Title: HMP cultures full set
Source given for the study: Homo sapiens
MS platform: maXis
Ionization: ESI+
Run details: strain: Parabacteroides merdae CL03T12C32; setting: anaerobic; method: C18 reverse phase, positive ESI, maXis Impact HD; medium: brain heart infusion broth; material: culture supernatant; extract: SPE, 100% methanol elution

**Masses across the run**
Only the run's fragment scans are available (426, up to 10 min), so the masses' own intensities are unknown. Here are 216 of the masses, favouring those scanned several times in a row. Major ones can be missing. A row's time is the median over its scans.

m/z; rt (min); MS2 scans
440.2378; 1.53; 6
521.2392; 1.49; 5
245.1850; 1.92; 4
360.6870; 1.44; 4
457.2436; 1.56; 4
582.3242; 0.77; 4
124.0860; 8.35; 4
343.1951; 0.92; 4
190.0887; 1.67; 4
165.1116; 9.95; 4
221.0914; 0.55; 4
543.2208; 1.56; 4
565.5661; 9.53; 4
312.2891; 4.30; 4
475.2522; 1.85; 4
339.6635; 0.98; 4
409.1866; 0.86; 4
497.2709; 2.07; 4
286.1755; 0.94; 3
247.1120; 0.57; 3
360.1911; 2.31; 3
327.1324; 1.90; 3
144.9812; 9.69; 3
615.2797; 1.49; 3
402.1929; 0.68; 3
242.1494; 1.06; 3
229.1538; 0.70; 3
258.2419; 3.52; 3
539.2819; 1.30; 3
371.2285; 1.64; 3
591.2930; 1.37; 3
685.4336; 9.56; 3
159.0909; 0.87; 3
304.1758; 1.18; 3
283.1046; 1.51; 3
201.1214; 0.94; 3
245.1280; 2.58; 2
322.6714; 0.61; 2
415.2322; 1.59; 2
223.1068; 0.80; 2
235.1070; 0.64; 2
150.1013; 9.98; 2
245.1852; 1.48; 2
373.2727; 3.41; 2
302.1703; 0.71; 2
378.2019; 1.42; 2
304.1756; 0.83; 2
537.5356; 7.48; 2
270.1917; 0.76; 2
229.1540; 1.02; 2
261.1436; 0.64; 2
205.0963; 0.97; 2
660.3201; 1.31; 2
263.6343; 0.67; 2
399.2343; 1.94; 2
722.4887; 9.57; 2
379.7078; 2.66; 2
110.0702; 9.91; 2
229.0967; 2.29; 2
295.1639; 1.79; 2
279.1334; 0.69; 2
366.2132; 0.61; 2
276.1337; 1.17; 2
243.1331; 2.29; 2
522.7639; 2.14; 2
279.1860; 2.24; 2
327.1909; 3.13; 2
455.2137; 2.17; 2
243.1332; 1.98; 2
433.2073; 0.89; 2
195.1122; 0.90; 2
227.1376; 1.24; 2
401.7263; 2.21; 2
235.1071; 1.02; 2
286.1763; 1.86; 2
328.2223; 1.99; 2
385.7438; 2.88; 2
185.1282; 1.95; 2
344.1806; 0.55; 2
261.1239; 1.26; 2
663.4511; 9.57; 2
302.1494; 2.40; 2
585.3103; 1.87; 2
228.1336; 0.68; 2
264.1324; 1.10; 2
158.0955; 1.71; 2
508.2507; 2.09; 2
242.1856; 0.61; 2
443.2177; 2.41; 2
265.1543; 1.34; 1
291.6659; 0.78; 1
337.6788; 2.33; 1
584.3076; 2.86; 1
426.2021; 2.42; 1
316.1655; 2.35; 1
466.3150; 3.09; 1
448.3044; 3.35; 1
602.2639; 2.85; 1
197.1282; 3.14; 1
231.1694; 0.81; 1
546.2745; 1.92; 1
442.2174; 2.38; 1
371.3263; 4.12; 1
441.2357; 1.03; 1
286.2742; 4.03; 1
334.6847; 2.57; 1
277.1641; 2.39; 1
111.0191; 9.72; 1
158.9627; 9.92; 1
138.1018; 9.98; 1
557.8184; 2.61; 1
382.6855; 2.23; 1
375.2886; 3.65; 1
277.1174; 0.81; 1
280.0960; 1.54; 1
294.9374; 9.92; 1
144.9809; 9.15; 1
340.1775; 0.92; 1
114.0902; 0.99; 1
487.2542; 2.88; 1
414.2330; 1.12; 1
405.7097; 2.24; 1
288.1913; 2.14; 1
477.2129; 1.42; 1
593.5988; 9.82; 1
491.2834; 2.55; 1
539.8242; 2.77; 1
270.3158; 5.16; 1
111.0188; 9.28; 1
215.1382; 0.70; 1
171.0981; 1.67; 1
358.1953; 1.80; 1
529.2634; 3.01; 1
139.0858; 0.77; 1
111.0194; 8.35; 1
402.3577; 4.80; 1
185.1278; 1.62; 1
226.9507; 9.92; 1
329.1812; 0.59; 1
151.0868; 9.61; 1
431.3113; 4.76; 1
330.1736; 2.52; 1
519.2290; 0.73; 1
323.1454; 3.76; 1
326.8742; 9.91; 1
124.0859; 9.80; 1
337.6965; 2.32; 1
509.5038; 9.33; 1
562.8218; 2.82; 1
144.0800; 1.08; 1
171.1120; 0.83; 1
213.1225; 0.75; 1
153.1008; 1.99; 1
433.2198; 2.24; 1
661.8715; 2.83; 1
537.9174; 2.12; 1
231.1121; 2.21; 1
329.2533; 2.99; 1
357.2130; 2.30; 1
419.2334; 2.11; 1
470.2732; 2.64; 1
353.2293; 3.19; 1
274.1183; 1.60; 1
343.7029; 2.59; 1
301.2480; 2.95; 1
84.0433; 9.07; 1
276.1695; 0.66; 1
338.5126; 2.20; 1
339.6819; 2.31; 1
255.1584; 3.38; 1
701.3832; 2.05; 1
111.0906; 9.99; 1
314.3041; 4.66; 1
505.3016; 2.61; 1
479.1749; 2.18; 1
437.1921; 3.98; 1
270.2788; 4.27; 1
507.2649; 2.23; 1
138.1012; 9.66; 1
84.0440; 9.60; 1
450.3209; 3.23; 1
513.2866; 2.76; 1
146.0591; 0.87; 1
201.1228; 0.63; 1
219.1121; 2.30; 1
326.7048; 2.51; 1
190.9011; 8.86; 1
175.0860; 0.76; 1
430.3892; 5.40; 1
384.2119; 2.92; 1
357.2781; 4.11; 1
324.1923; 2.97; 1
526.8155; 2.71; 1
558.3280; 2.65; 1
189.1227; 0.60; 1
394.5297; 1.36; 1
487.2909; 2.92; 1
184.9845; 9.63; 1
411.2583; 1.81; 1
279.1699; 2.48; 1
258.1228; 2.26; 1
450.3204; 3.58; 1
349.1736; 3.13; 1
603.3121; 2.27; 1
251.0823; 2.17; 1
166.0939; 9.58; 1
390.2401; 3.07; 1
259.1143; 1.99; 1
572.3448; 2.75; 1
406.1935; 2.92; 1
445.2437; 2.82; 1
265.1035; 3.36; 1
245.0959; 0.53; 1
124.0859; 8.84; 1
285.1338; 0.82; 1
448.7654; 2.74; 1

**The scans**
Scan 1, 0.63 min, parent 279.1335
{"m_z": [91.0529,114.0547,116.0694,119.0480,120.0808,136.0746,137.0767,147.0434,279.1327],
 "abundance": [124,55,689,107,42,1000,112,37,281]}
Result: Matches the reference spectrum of tyrosyl-proline. Formula C14H18N2O4, ion [M+H]+, structure NC(Cc1ccc(O)cc1)C(=O)N1CCCC1C(=O)O. Class: Organic acids and derivatives / Carboxylic acids and derivatives.
Annotated peaks:
  m/z 279.1327 precursor
  m/z 147.0434 C9H7O2+
  m/z 136.0746 C8H10NO+ tyrosine immonium
  m/z 119.0480 C8H7O+
  m/z 116.0694 C5H10NO2+ (piece *N1CCCC1C(=O)O)
  m/z 114.0547 C5H8NO2+ (piece *N1CCCC1C(=O)O)
  m/z 91.0529 C7H7+ benzyl/tropylium

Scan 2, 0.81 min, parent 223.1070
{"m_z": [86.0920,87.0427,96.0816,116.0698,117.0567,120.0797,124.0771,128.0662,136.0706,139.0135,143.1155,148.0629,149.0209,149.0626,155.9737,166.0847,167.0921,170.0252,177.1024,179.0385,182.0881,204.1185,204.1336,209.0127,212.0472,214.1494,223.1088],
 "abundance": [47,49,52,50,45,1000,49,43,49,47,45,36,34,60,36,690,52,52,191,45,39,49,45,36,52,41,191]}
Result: [M+H]+ of C11H14N2O3. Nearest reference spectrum Glycyl-L-phenylalanine, NCC(=O)NC(Cc1ccccc1)C(=O)O; the fit is partial, so an isomer is as likely. Class: Carboxylic acids and derivatives.
Annotated peaks:
  m/z 223.1088 precursor
  m/z 177.1024 C10H13N2O+ (loss of CH2O2)
  m/z 166.0847 C9H12NO2+ (loss of C2H3NO)

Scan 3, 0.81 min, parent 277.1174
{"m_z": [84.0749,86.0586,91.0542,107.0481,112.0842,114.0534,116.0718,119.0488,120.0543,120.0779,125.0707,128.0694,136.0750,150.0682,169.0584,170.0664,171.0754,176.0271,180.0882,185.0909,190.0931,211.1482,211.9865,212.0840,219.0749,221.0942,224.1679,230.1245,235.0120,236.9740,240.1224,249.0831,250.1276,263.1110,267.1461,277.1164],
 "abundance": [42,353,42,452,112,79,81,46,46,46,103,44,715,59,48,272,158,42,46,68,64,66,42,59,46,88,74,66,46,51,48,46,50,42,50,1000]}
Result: Tentatively cyclo(3-Hydroxy-Pro-Tyr), O=C1NC(Cc2ccc(O)cc2)C(=O)N2CC(O)CC12 or a related isomer (C14H16N2O4, [M+H]+). (p = 0.65). Likely class: Carboxylic acids and derivatives.
Annotated peaks:
  m/z 277.1164 precursor
  m/z 219.0749 C11H11N2O3+ (loss of C3H6O)
  m/z 185.0909 C8H13N2O3+ (loss of C6H4O)
  m/z 171.0754 C7H11N2O3+
  m/z 136.0750 C8H10NO+
  m/z 128.0694 C6H10NO2+
  m/z 125.0707 C6H9N2O+
  m/z 119.0488 C8H7O+
  m/z 114.0534 C5H8NO2+
  m/z 107.0481 C7H7O+
  m/z 91.0542 C7H7+
  m/z 86.0586 C4H8NO+

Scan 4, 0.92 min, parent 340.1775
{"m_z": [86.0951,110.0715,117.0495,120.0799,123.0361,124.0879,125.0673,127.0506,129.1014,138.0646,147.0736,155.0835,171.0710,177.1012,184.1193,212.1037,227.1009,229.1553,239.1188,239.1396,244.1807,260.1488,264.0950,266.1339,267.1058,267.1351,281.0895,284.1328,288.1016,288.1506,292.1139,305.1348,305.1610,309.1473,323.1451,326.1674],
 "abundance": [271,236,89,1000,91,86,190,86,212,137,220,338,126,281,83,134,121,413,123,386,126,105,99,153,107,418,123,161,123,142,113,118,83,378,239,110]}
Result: [M+H]+ of C18H21N5O2; best candidate, uncertain: Alogliptin, Cn1c(=O)cc(N2CCCC(N)C2)n(Cc2ccccc2C#N)c1=O. A better scan would help confirm this. (p = 0.54).
Structure candidates for C18H21N5O2 [M+H]+, most likely first:
  54% Alogliptin, Cn1c(=O)cc(N2CCCC(N)C2)n(Cc2ccccc2C#N)c1=O
  46% not listed
Annotated peaks:
  m/z 260.1488 C13H18N5O+ (loss of C5H4O)
  m/z 244.1807 C15H22N3+ (loss of C3N2O2)
  m/z 239.1396 C15H17N3+•
  m/z 239.1188 C15H15N2O+
  m/z 229.1553 C14H19N3+•
  m/z 212.1037 C12H12N4+•
  m/z 184.1193 C7H14N5O+
  m/z 177.1012 C10H13N2O+
  m/z 138.0646 C6H8N3O+
  m/z 129.1014 C6H13N2O+
  m/z 127.0506 C5H7N2O2+
  m/z 110.0715 C5H8N3+
  m/z 86.0951 C5H12N+

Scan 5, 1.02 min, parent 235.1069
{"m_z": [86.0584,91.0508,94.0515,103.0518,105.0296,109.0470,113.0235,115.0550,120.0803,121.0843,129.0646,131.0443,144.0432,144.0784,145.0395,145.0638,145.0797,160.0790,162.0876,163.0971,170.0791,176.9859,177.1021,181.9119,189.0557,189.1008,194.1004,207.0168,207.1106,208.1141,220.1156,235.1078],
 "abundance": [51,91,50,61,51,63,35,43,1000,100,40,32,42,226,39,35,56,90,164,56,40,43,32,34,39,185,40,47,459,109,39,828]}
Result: Likely CYCLO(-PHE-SER), O=C1NC(Cc2ccccc2)C(=O)NC1CO or a close isomer (C12H14N2O3, [M+H]+). (p = 0.70). Likely class: Carboxylic acids and derivatives.
Annotated peaks:
  m/z 235.1078 precursor
  m/z 207.1106 C11H15N2O2+ (loss of CO)
  m/z 189.1008 C11H13N2O+ (loss of CH2O2)
  m/z 144.0432 C9H6NO+ (loss of C3H9NO2)
  m/z 129.0646 C5H9N2O2+
  m/z 115.0550 C9H7+
  m/z 105.0296 C2H5N2O3+
  m/z 91.0508 C2H7N2O2+

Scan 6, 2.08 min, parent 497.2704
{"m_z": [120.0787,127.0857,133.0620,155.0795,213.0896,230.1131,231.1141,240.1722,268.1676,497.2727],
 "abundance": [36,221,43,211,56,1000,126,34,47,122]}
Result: Tentatively CCC(C)C(NC(=O)C1CCCN1C(=O)CN)C(=O)N1CCCC1C(=O)NC(CC(N)=O)C(=O)O or a related isomer (C22H36N6O7, [M+H]+). (p = 0.52). Likely class: Polypeptides.
Annotated peaks:
  m/z 497.2727 precursor
  m/z 230.1131 C9H16N3O4+
  m/z 213.0896 C14H13O2+
  m/z 155.0795 C5H9N5O+•
  m/z 127.0857 C6H11N2O+

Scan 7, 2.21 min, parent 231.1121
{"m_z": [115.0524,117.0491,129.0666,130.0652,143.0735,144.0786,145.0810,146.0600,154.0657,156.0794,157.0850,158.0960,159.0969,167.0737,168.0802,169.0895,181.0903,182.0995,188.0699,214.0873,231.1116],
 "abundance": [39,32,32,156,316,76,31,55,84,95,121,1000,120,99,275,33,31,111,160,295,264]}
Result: Tentative: Tetrahydroharman-3-carboxylic acid (C13H14N2O2, [M+H]+), CC1NC(C(=O)O)Cc2c1[nH]c1ccccc21, or a close isomer. Belongs to Alkaloids and derivatives > Harmala alkaloids.
Annotated peaks:
  m/z 231.1116 precursor
  m/z 214.0873 C13H12NO2+ (loss of NH3)
  m/z 188.0699 C11H10NO2+ (loss of C2H5N)
  m/z 168.0802 C12H10N+ (loss of CH5NO2)
  m/z 158.0960 C11H12N+ (loss of C2H3NO2)
  m/z 156.0794 C11H10N+ (loss of C2H5NO2)
  m/z 154.0657 C11H8N+ (loss of C2H7NO2)
  m/z 146.0600 C9H8NO+ (loss of C4H7NO)
  m/z 143.0735 C10H9N+•
  m/z 130.0652 C9H8N+

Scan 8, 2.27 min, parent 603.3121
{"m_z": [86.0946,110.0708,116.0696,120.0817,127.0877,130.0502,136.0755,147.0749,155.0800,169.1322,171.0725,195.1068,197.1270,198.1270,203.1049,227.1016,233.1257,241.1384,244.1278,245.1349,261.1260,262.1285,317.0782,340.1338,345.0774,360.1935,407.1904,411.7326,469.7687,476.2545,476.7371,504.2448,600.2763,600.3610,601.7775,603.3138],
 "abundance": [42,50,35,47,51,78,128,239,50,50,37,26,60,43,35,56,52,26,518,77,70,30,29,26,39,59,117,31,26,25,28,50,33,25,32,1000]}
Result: Likely CC(C)C(N)C(=O)N1CCCC1C(=O)NC(Cc1ccc(O)cc1)C(=O)N1CCCC1C(=O)NC(CCC(N)=O)C(=O)O or a close isomer (C29H42N6O8, [M+H]+). (p = 0.73). Likely class: Polypeptides.
Annotated peaks:
  m/z 603.3138 precursor
  m/z 504.2448 C24H34N5O7+ (loss of C5H9NO)
  m/z 476.2545 C28H34N3O4+
  m/z 345.0774 C10H13N6O8+
  m/z 261.1260 C19H17O+
  m/z 245.1349 C8H17N6O3+
  m/z 244.1278 C10H18N3O4+
  m/z 198.1270 C14H16N+
  m/z 197.1270 C10H17N2O2+
  m/z 195.1068 C5H15N4O4+
  m/z 169.1322 C9H17N2O+
  m/z 136.0755 C8H10NO+
  m/z 130.0502 C5H8NO3+
  m/z 116.0696 C5H10NO2+
  m/z 110.0708 C5H8N3+

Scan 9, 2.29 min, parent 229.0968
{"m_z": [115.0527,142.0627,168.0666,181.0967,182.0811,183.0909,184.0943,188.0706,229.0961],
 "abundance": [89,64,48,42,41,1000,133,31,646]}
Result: [M+H]+ of C13H12N2O2, probably CC1=NC(C(=O)O)Cc2c1[nH]c1ccccc21. (p = 0.72).
Structure candidates for C13H12N2O2 [M+H]+, most likely first:
  72% CC1=NC(C(=O)O)Cc2c1[nH]c1ccccc21
  28% not listed
Annotated peaks:
  m/z 229.0961 precursor
  m/z 183.0909 C12H11N2+ (loss of CH2O2)
  m/z 115.0527 C9H7+

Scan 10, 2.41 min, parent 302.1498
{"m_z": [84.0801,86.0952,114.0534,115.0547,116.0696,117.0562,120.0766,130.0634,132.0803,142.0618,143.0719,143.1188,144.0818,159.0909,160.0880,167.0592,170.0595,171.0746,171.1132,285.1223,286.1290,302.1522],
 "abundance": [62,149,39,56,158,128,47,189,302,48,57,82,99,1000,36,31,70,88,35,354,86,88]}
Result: Likely trp-pro, NC(Cc1c[nH]c2ccccc12)C(=O)N1CCCC1C(=O)O or a close isomer (C16H19N3O3, [M+H]+). (p = 0.88). Likely class: Carboxylic acids and derivatives.
Annotated peaks:
  m/z 302.1522 precursor
  m/z 285.1223 C16H17N2O3+ (loss of NH3)
  m/z 171.0746 C7H11N2O3+
  m/z 170.0595 C11H8NO+
  m/z 159.0909 C10H11N2+
  m/z 132.0803 C9H10N+
  m/z 117.0562 C8H7N+•
  m/z 116.0696 C5H10NO2+
  m/z 115.0547 C9H7+
  m/z 86.0952 C5H12N+
  m/z 84.0801 C5H10N+

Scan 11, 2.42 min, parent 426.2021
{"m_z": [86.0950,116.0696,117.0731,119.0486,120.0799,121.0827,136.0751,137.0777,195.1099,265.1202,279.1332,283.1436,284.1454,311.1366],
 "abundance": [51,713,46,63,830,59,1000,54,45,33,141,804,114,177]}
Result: Likely Phe-Tyr-Pro, NC(Cc1ccccc1)C(=O)NC(Cc1ccc(O)cc1)C(=O)N1CCCC1C(=O)O or a close isomer (C23H27N3O5, [M+H]+). (p = 0.74). Likely class: Carboxylic acids and derivatives.
Annotated peaks:
  m/z 311.1366 C18H19N2O3+
  m/z 283.1436 C17H19N2O2+
  m/z 279.1332 C14H19N2O4+
  m/z 136.0751 C8H10NO+
  m/z 119.0486 C8H7O+
  m/z 116.0696 C5H10NO2+
  m/z 86.0950 C5H12N+

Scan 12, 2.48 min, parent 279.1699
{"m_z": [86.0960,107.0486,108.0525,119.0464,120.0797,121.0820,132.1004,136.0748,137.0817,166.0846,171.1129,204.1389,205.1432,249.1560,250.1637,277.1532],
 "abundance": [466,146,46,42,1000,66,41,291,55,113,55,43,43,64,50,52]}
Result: Likely H-Ile-Phe, CCC(C)C(N)C(=O)NC(Cc1ccccc1)C(=O)O or a close isomer (C15H22N2O3, [M+H]+). (p = 0.80). Likely class: Carboxylic acids and derivatives.
Annotated peaks:
  m/z 204.1389 C13H18NO+ (loss of C2H5NO2)
  m/z 171.1129 C8H15N2O2+
  m/z 166.0846 C9H12NO2+
  m/z 136.0748 C8H10NO+
  m/z 132.1004 C6H14NO2+
  m/z 107.0486 C7H7O+
  m/z 86.0960 C5H12N+

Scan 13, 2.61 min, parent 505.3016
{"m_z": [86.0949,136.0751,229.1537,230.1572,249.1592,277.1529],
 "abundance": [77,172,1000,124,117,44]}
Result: Tentatively CCC(C)C(NC(=O)C1CCCN1C(=O)C(NC(=O)C(N)Cc1ccc(O)cc1)C(C)CC)C(=O)O or a related isomer (C26H40N4O6, [M+H]+). (p = 0.53). Likely class: Polypeptides.
Structure candidates for C26H40N4O6 [M+H]+, most likely first:
  38% CCC(C)C(NC(=O)C1CCCN1C(=O)C(NC(=O)C(N)Cc1ccc(O)cc1)C(C)CC)C(=O)O
  3% CCC(C)C(NC(=O)C1CCCN1C(=O)C(CC(C)C)NC(=O)C(N)Cc1ccc(O)cc1)C(=O)O (in silico)
  3% CCC(C)C(NC(=O)C(N)Cc1ccc(O)cc1)C(=O)N1CCCC1C(=O)NC(CC(C)C)C(=O)O (in silico)
  56% not listed
Annotated peaks:
  m/z 277.1529 C15H21N2O3+
  m/z 249.1592 C14H21N2O2+
  m/z 229.1537 C11H21N2O3+
  m/z 136.0751 C8H10NO+

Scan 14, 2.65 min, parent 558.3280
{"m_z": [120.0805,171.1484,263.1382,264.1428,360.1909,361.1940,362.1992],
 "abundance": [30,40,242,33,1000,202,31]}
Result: Likely CC(C)C(N)C(=O)NC(C(=O)N1CCCC1C(=O)N1CCCC1C(=O)NC(Cc1ccccc1)C(=O)O)C(C)C or a close isomer (C29H43N5O6, [M+H]+). (p = 0.78). Likely class: Polypeptides.
Annotated peaks:
  m/z 360.1909 C19H26N3O4+
  m/z 263.1382 C14H19N2O3+
  m/z 171.1484 C9H19N2O+

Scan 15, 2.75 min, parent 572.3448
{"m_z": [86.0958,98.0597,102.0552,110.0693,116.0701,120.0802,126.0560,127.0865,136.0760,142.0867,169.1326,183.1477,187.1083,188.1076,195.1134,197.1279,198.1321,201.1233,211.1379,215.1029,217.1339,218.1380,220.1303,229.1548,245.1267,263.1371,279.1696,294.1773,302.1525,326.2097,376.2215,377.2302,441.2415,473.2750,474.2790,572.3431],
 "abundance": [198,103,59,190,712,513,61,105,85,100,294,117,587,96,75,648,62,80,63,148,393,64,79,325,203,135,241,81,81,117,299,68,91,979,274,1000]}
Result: Tentatively CC(C)CC(NC(=O)C(Cc1ccccc1)NC(=O)C1CCCN1C(=O)C1CCCN1C(=O)C(N)C(C)C)C(=O)O or a related isomer (C30H45N5O6, [M+H]+). (p = 0.51).
Structure candidates for C30H45N5O6 [M+H]+, most likely first:
  18% CC(C)CC(NC(=O)C(Cc1ccccc1)NC(=O)C1CCCN1C(=O)C1CCCN1C(=O)C(N)C(C)C)C(=O)O
  3% CCC(C)C(NC(=O)C(Cc1ccccc1)NC(=O)C1CCCN1C(=O)C1CCCN1C(=O)C(N)C(C)C)C(=O)O (in silico)
  79% not listed
Annotated peaks:
  m/z 572.3431 precursor
  m/z 473.2750 C25H37N4O5+ (loss of C5H9NO)
  m/z 376.2215 C20H30N3O4+
  m/z 326.2097 C21H28NO2+
  m/z 302.1525 C21H20NO+
  m/z 294.1773 C10H24N5O5+
  m/z 279.1696 C15H23N2O3+
  m/z 263.1371 C14H19N2O3+
  m/z 245.1267 C14H17N2O2+
  m/z 229.1548 C11H21N2O3+
  m/z 217.1339 C13H17N2O+
  m/z 215.1029 C9H15N2O4+
  m/z 211.1379 C6H19N4O4+
  m/z 201.1233 C9H17N2O3+
  m/z 197.1279 C10H17N2O2+
  m/z 195.1134 C10H15N2O2+
  m/z 188.1076 C12H14NO+
  m/z 187.1083 C8H15N2O3+
  m/z 183.1477 C10H19N2O+
  m/z 169.1326 C9H17N2O+
  m/z 142.0867 C7H12NO2+
  m/z 136.0760 C8H10NO+
  m/z 127.0865 C6H11N2O+
  m/z 116.0701 C5H10NO2+
  m/z 102.0552 C4H8NO2+
  m/z 98.0597 C5H8NO+
  m/z 86.0958 C5H12N+

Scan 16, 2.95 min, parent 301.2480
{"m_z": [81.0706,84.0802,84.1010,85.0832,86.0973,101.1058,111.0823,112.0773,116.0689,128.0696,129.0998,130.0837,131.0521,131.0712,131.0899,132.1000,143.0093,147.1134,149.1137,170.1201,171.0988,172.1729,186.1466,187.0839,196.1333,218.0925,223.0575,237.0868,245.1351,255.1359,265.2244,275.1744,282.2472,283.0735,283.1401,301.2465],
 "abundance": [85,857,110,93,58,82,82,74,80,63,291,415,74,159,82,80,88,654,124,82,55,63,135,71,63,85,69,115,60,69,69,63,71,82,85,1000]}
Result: Likely Lys-C10:0, CCCCCCCCCC(=O)NC(CCCCN)C(=O)O or a close isomer (C16H32N2O3, [M+H]+).

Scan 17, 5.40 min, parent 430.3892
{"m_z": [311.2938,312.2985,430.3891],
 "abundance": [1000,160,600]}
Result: Tentatively bis(2-hydroxyethyl)-methyl-(2-octadecanoyloxyethyl)azanium, CCCCCCCCCCCCCCCCCC(=O)OCC[N+](C)(CCO)CCO or a related isomer (C25H52NO4, [M]+). (p = 0.62).
Annotated peaks:
  m/z 430.3891 precursor
  m/z 311.2938 C20H39O2+

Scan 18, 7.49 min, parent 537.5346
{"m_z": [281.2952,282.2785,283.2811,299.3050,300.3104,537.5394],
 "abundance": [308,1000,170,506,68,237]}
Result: Tentatively N-[2-(hexadecanoylamino)ethyl]hexadecanamide, CCCCCCCCCCCCCCCC(=O)NCCNC(=O)CCCCCCCCCCCCCCC or a related isomer (C34H68N2O2, [M+H]+). (p = 0.67). Likely class: Fatty Acyls.
Annotated peaks:
  m/z 537.5394 precursor
  m/z 299.3050 C18H39N2O+
  m/z 282.2785 C18H36NO+
  m/z 281.2952 C18H37N2+

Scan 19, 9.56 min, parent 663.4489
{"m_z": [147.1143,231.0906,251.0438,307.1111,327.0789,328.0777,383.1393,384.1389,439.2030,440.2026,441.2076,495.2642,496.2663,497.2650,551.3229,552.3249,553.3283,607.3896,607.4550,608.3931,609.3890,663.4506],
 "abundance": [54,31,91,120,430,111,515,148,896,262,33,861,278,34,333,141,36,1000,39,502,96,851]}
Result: [M+H]+ of Tris(2,4-di-tert-butylphenyl)phosphate (C42H63O4P); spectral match. CC(C)(C)c1ccc(OP(=O)(Oc2ccc(C(C)(C)C)cc2C(C)(C)C)Oc2ccc(C(C)(C)C)cc2C(C)(C)C)c(C(C)(C)C)c1. (Organic acids and derivatives > Organic phosphoric acids and derivatives).
Annotated peaks:
  m/z 663.4506 precursor
  m/z 608.3931 C38H57O4P+•
  m/z 607.3896 C38H56O4P+ (loss of C4H8)
  m/z 495.2642 C30H40O4P+
  m/z 439.2030 C26H32O4P+
  m/z 383.1393 C22H24O4P+

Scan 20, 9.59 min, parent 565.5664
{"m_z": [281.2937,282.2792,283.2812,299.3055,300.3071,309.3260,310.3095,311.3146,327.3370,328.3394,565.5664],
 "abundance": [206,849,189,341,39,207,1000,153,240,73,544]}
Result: Likely N-[2-(hexadecanoylamino)ethyl]octadecanamide, CCCCCCCCCCCCCCCCCC(=O)NCCNC(=O)CCCCCCCCCCCCCCC or a close isomer (C36H72N2O2, [M+H]+). (p = 0.73). Likely class: Fatty Acyls.
Annotated peaks:
  m/z 565.5664 precursor
  m/z 327.3370 C20H43N2O+
  m/z 310.3095 C20H40NO+
  m/z 309.3260 C20H41N2+
  m/z 299.3055 C18H39N2O+
  m/z 282.2792 C18H36NO+
  m/z 281.2937 C18H37N2+

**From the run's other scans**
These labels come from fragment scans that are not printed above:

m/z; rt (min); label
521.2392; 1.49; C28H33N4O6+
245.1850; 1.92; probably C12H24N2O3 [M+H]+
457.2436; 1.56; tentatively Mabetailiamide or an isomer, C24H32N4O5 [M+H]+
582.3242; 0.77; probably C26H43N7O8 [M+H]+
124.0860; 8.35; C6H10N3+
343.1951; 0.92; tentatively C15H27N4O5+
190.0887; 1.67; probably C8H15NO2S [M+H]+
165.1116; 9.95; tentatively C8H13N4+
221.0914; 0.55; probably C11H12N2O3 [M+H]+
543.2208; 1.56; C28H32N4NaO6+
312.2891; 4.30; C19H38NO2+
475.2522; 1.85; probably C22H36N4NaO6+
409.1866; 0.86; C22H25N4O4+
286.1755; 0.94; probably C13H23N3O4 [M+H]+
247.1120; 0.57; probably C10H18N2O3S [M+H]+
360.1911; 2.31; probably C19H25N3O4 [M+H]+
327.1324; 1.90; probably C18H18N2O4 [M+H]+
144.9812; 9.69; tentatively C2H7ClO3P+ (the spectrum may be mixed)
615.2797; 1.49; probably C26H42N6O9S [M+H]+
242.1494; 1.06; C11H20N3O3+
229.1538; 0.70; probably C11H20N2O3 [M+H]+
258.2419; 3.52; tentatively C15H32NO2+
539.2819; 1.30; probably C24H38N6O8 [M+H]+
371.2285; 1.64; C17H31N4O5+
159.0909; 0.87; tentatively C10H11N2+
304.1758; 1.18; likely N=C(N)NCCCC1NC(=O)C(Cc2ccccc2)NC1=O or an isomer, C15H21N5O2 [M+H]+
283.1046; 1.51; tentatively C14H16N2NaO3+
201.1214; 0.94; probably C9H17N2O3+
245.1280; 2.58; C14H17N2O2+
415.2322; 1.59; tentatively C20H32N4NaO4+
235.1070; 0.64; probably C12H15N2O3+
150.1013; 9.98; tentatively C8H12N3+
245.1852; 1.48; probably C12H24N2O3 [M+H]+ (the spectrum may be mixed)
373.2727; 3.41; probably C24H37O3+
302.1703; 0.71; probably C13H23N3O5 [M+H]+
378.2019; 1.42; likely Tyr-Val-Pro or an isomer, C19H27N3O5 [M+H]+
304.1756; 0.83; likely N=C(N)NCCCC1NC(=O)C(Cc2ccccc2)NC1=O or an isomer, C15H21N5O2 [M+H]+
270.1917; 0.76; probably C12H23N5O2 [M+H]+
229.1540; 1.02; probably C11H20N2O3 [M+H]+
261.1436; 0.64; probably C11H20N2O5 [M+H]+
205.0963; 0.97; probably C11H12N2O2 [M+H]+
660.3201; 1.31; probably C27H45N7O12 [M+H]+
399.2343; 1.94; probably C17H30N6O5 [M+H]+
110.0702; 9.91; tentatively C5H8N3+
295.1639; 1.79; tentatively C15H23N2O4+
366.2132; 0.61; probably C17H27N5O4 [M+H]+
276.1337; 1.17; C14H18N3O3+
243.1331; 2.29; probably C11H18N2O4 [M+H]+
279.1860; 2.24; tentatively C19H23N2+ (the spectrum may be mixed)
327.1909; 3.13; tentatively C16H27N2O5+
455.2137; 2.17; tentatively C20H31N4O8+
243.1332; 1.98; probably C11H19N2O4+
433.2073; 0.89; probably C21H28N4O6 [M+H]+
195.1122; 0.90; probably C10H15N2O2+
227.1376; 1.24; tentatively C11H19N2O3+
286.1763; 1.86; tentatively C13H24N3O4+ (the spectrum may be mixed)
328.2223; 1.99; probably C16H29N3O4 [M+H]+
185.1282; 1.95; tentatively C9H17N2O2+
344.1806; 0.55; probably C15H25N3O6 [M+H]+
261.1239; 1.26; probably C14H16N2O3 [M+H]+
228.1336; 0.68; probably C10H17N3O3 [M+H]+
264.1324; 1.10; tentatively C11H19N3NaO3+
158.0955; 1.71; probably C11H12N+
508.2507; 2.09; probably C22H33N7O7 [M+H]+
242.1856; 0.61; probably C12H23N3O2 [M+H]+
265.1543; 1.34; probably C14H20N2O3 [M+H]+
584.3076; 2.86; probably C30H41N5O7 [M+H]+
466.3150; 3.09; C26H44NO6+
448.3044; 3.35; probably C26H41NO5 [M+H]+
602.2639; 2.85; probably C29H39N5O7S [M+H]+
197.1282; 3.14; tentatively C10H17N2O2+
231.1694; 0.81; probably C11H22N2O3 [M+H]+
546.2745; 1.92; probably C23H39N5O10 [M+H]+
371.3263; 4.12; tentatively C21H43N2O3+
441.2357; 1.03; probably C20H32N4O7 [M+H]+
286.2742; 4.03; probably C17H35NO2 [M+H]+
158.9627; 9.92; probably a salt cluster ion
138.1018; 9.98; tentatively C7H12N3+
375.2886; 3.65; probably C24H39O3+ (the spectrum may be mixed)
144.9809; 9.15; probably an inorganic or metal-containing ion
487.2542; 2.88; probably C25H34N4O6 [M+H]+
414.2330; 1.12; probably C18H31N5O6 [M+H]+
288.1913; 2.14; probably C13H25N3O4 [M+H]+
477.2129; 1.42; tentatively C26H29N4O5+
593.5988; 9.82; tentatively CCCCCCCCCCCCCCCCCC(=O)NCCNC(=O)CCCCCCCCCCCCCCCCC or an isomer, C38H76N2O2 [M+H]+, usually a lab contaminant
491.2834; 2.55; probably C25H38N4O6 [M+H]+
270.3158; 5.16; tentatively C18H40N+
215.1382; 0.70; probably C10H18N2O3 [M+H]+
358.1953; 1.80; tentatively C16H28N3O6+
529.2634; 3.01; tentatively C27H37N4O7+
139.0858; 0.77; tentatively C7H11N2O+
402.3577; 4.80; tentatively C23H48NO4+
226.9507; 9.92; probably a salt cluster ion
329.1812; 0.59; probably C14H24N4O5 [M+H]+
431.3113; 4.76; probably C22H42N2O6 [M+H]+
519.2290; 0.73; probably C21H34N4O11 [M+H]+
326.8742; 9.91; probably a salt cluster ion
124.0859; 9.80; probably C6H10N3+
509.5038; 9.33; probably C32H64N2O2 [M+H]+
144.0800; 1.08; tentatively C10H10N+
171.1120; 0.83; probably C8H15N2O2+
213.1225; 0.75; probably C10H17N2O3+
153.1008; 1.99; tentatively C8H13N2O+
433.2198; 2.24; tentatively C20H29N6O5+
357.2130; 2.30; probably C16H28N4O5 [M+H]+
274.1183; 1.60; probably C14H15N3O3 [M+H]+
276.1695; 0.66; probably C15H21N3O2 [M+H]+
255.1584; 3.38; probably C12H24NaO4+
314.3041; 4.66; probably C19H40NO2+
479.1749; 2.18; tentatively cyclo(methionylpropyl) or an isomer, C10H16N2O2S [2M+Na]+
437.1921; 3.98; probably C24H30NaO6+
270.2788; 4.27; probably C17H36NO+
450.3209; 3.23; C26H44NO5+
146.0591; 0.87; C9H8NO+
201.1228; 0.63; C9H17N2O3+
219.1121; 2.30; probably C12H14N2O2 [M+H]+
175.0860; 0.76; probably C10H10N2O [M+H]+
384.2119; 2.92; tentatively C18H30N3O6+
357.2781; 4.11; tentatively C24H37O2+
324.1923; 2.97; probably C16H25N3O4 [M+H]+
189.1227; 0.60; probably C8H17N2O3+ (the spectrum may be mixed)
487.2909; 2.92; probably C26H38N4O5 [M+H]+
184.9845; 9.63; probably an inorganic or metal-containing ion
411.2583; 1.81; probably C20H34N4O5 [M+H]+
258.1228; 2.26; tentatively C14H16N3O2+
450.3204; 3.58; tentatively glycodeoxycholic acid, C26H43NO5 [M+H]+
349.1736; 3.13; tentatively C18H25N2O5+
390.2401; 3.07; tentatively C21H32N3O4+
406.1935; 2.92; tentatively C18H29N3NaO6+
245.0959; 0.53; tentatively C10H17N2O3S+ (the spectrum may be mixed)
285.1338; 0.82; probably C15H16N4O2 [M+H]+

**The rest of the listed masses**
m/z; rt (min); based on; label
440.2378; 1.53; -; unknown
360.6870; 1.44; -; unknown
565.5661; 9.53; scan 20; likely N-[2-(hexadecanoylamino)ethyl]octadecanamide or an isomer, C36H72N2O2 [M+H]+, usually a lab contaminant
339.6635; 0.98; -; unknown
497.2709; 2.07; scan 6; tentatively CCC(C)C(NC(=O)C1CCCN1C(=O)CN)C(=O)N1CCCC1C(=O)NC(CC(N)=O)C(=O)O or an isomer, C22H36N6O7 [M+H]+
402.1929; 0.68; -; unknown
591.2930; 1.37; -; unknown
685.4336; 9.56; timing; probably [M+Na]+ of the molecule that gives 663.4511 (putatively Tris(2,4-di-tert-butylphenyl)phosphate), usually a lab contaminant
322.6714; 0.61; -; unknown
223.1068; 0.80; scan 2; tentatively Glycyl-L-phenylalanine or an isomer, C11H14N2O3 [M+H]+
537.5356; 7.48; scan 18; tentatively N-[2-(hexadecanoylamino)ethyl]hexadecanamide or an isomer, C34H68N2O2 [M+H]+, usually a lab contaminant
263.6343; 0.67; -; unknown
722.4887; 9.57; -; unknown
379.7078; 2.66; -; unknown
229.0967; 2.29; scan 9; likely CC1=NC(C(=O)O)Cc2c1[nH]c1ccccc21, C13H12N2O2 [M+H]+
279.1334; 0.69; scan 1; putatively tyrosyl-proline, C14H18N2O4 [M+H]+
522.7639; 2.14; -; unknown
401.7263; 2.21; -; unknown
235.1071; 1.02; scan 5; likely CYCLO(-PHE-SER) or an isomer, C12H14N2O3 [M+H]+
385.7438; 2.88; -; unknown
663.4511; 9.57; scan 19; putatively Tris(2,4-di-tert-butylphenyl)phosphate, C42H63O4P [M+H]+, usually a lab contaminant
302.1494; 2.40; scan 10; likely trp-pro or an isomer, C16H19N3O3 [M+H]+
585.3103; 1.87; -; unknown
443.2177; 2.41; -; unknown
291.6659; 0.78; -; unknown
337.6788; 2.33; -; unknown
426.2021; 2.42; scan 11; likely Phe-Tyr-Pro or an isomer, C23H27N3O5 [M+H]+
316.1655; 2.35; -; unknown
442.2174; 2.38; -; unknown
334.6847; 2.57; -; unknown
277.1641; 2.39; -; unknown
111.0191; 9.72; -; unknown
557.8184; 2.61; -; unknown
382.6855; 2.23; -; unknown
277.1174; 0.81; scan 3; tentatively cyclo(3-Hydroxy-Pro-Tyr) or an isomer, C14H16N2O4 [M+H]+
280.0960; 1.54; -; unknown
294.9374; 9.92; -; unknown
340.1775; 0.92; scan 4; tentatively Alogliptin, C18H21N5O2 [M+H]+
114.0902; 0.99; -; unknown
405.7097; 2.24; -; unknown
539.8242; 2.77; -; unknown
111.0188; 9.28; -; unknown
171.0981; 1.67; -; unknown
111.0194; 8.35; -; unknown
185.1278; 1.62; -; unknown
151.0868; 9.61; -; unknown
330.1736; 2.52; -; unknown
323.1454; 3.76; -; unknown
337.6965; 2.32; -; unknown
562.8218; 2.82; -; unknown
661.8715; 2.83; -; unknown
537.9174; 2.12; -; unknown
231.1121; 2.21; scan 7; tentatively Tetrahydroharman-3-carboxylic acid or an isomer, C13H14N2O2 [M+H]+
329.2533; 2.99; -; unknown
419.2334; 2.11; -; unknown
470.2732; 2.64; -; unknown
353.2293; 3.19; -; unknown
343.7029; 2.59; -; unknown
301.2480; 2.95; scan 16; likely Lys-C10:0 or an isomer, C16H32N2O3 [M+H]+
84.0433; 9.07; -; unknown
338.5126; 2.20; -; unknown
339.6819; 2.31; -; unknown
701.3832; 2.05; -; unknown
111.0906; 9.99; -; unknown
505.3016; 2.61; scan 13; tentatively CCC(C)C(NC(=O)C1CCCN1C(=O)C(NC(=O)C(N)Cc1ccc(O)cc1)C(C)CC)C(=O)O or an isomer, C26H40N4O6 [M+H]+
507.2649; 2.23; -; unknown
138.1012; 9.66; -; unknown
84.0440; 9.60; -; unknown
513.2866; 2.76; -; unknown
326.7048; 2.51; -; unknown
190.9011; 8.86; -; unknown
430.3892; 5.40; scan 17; tentatively bis(2-hydroxyethyl)-methyl-(2-octadecanoyloxyethyl)azanium or an isomer, C25H52NO4 [M]+, usually a lab contaminant
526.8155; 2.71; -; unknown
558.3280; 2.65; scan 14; likely CC(C)C(N)C(=O)NC(C(=O)N1CCCC1C(=O)N1CCCC1C(=O)NC(Cc1ccccc1)C(=O)O)C(C)C or an isomer, C29H43N5O6 [M+H]+
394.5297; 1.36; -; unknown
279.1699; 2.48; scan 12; likely H-Ile-Phe or an isomer, C15H22N2O3 [M+H]+
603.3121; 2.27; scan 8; likely CC(C)C(N)C(=O)N1CCCC1C(=O)NC(Cc1ccc(O)cc1)C(=O)N1CCCC1C(=O)NC(CCC(N)=O)C(=O)O or an isomer, C29H42N6O8 [M+H]+
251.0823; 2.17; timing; probably [M+Na]+ of the molecule that gives 479.1749 (tentatively cyclo(methionylpropyl) or an isomer)
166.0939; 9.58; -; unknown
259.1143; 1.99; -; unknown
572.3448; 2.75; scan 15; tentatively CC(C)CC(NC(=O)C(Cc1ccccc1)NC(=O)C1CCCN1C(=O)C1CCCN1C(=O)C(N)C(C)C)C(=O)O or an isomer, C30H45N5O6 [M+H]+
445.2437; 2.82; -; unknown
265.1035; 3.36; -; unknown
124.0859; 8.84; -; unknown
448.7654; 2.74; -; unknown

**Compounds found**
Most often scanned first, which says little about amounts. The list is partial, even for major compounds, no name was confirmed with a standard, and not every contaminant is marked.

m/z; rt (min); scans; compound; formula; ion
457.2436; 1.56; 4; tentatively Mabetailiamide or an isomer; C24H32N4O5; [M+H]+
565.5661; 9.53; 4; likely N-[2-(hexadecanoylamino)ethyl]octadecanamide or an isomer, usually a lab contaminant; C36H72N2O2; [M+H]+
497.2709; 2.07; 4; tentatively CCC(C)C(NC(=O)C1CCCN1C(=O)CN)C(=O)N1CCCC1C(=O)NC(CC(N)=O)C(=O)O or an isomer; C22H36N6O7; [M+H]+
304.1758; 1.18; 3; likely N=C(N)NCCCC1NC(=O)C(Cc2ccccc2)NC1=O or an isomer; C15H21N5O2; [M+H]+
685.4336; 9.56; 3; putatively Tris(2,4-di-tert-butylphenyl)phosphate, usually a lab contaminant; C42H63O4P; probably [M+Na]+
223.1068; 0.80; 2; tentatively Glycyl-L-phenylalanine or an isomer; C11H14N2O3; [M+H]+
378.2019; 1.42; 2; likely Tyr-Val-Pro or an isomer; C19H27N3O5; [M+H]+
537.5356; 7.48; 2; tentatively N-[2-(hexadecanoylamino)ethyl]hexadecanamide or an isomer, usually a lab contaminant; C34H68N2O2; [M+H]+
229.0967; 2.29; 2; likely CC1=NC(C(=O)O)Cc2c1[nH]c1ccccc21; C13H12N2O2; [M+H]+
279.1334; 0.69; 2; putatively tyrosyl-proline; C14H18N2O4; [M+H]+
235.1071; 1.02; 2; likely CYCLO(-PHE-SER) or an isomer; C12H14N2O3; [M+H]+
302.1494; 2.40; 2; likely trp-pro or an isomer; C16H19N3O3; [M+H]+
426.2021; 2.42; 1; likely Phe-Tyr-Pro or an isomer; C23H27N3O5; [M+H]+
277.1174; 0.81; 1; tentatively cyclo(3-Hydroxy-Pro-Tyr) or an isomer; C14H16N2O4; [M+H]+
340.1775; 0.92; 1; tentatively Alogliptin; C18H21N5O2; [M+H]+
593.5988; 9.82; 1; tentatively CCCCCCCCCCCCCCCCCC(=O)NCCNC(=O)CCCCCCCCCCCCCCCCC or an isomer, usually a lab contaminant; C38H76N2O2; [M+H]+
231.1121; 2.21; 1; tentatively Tetrahydroharman-3-carboxylic acid or an isomer; C13H14N2O2; [M+H]+
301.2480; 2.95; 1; likely Lys-C10:0 or an isomer; C16H32N2O3; [M+H]+
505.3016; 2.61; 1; tentatively CCC(C)C(NC(=O)C1CCCN1C(=O)C(NC(=O)C(N)Cc1ccc(O)cc1)C(C)CC)C(=O)O or an isomer; C26H40N4O6; [M+H]+
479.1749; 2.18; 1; tentatively cyclo(methionylpropyl) or an isomer; C10H16N2O2S; [2M+Na]+
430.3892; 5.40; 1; tentatively bis(2-hydroxyethyl)-methyl-(2-octadecanoyloxyethyl)azanium or an isomer, usually a lab contaminant; C25H52NO4; [M]+
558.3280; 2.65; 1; likely CC(C)C(N)C(=O)NC(C(=O)N1CCCC1C(=O)N1CCCC1C(=O)NC(Cc1ccccc1)C(=O)O)C(C)C or an isomer; C29H43N5O6; [M+H]+
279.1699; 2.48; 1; likely H-Ile-Phe or an isomer; C15H22N2O3; [M+H]+
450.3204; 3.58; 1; tentatively glycodeoxycholic acid; C26H43NO5; [M+H]+
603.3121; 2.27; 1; likely CC(C)C(N)C(=O)N1CCCC1C(=O)NC(Cc1ccc(O)cc1)C(=O)N1CCCC1C(=O)NC(CCC(N)=O)C(=O)O or an isomer; C29H42N6O8; [M+H]+
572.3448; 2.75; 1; tentatively CC(C)CC(NC(=O)C(Cc1ccccc1)NC(=O)C1CCCN1C(=O)C1CCCN1C(=O)C(N)C(C)C)C(=O)O or an isomer; C30H45N5O6; [M+H]+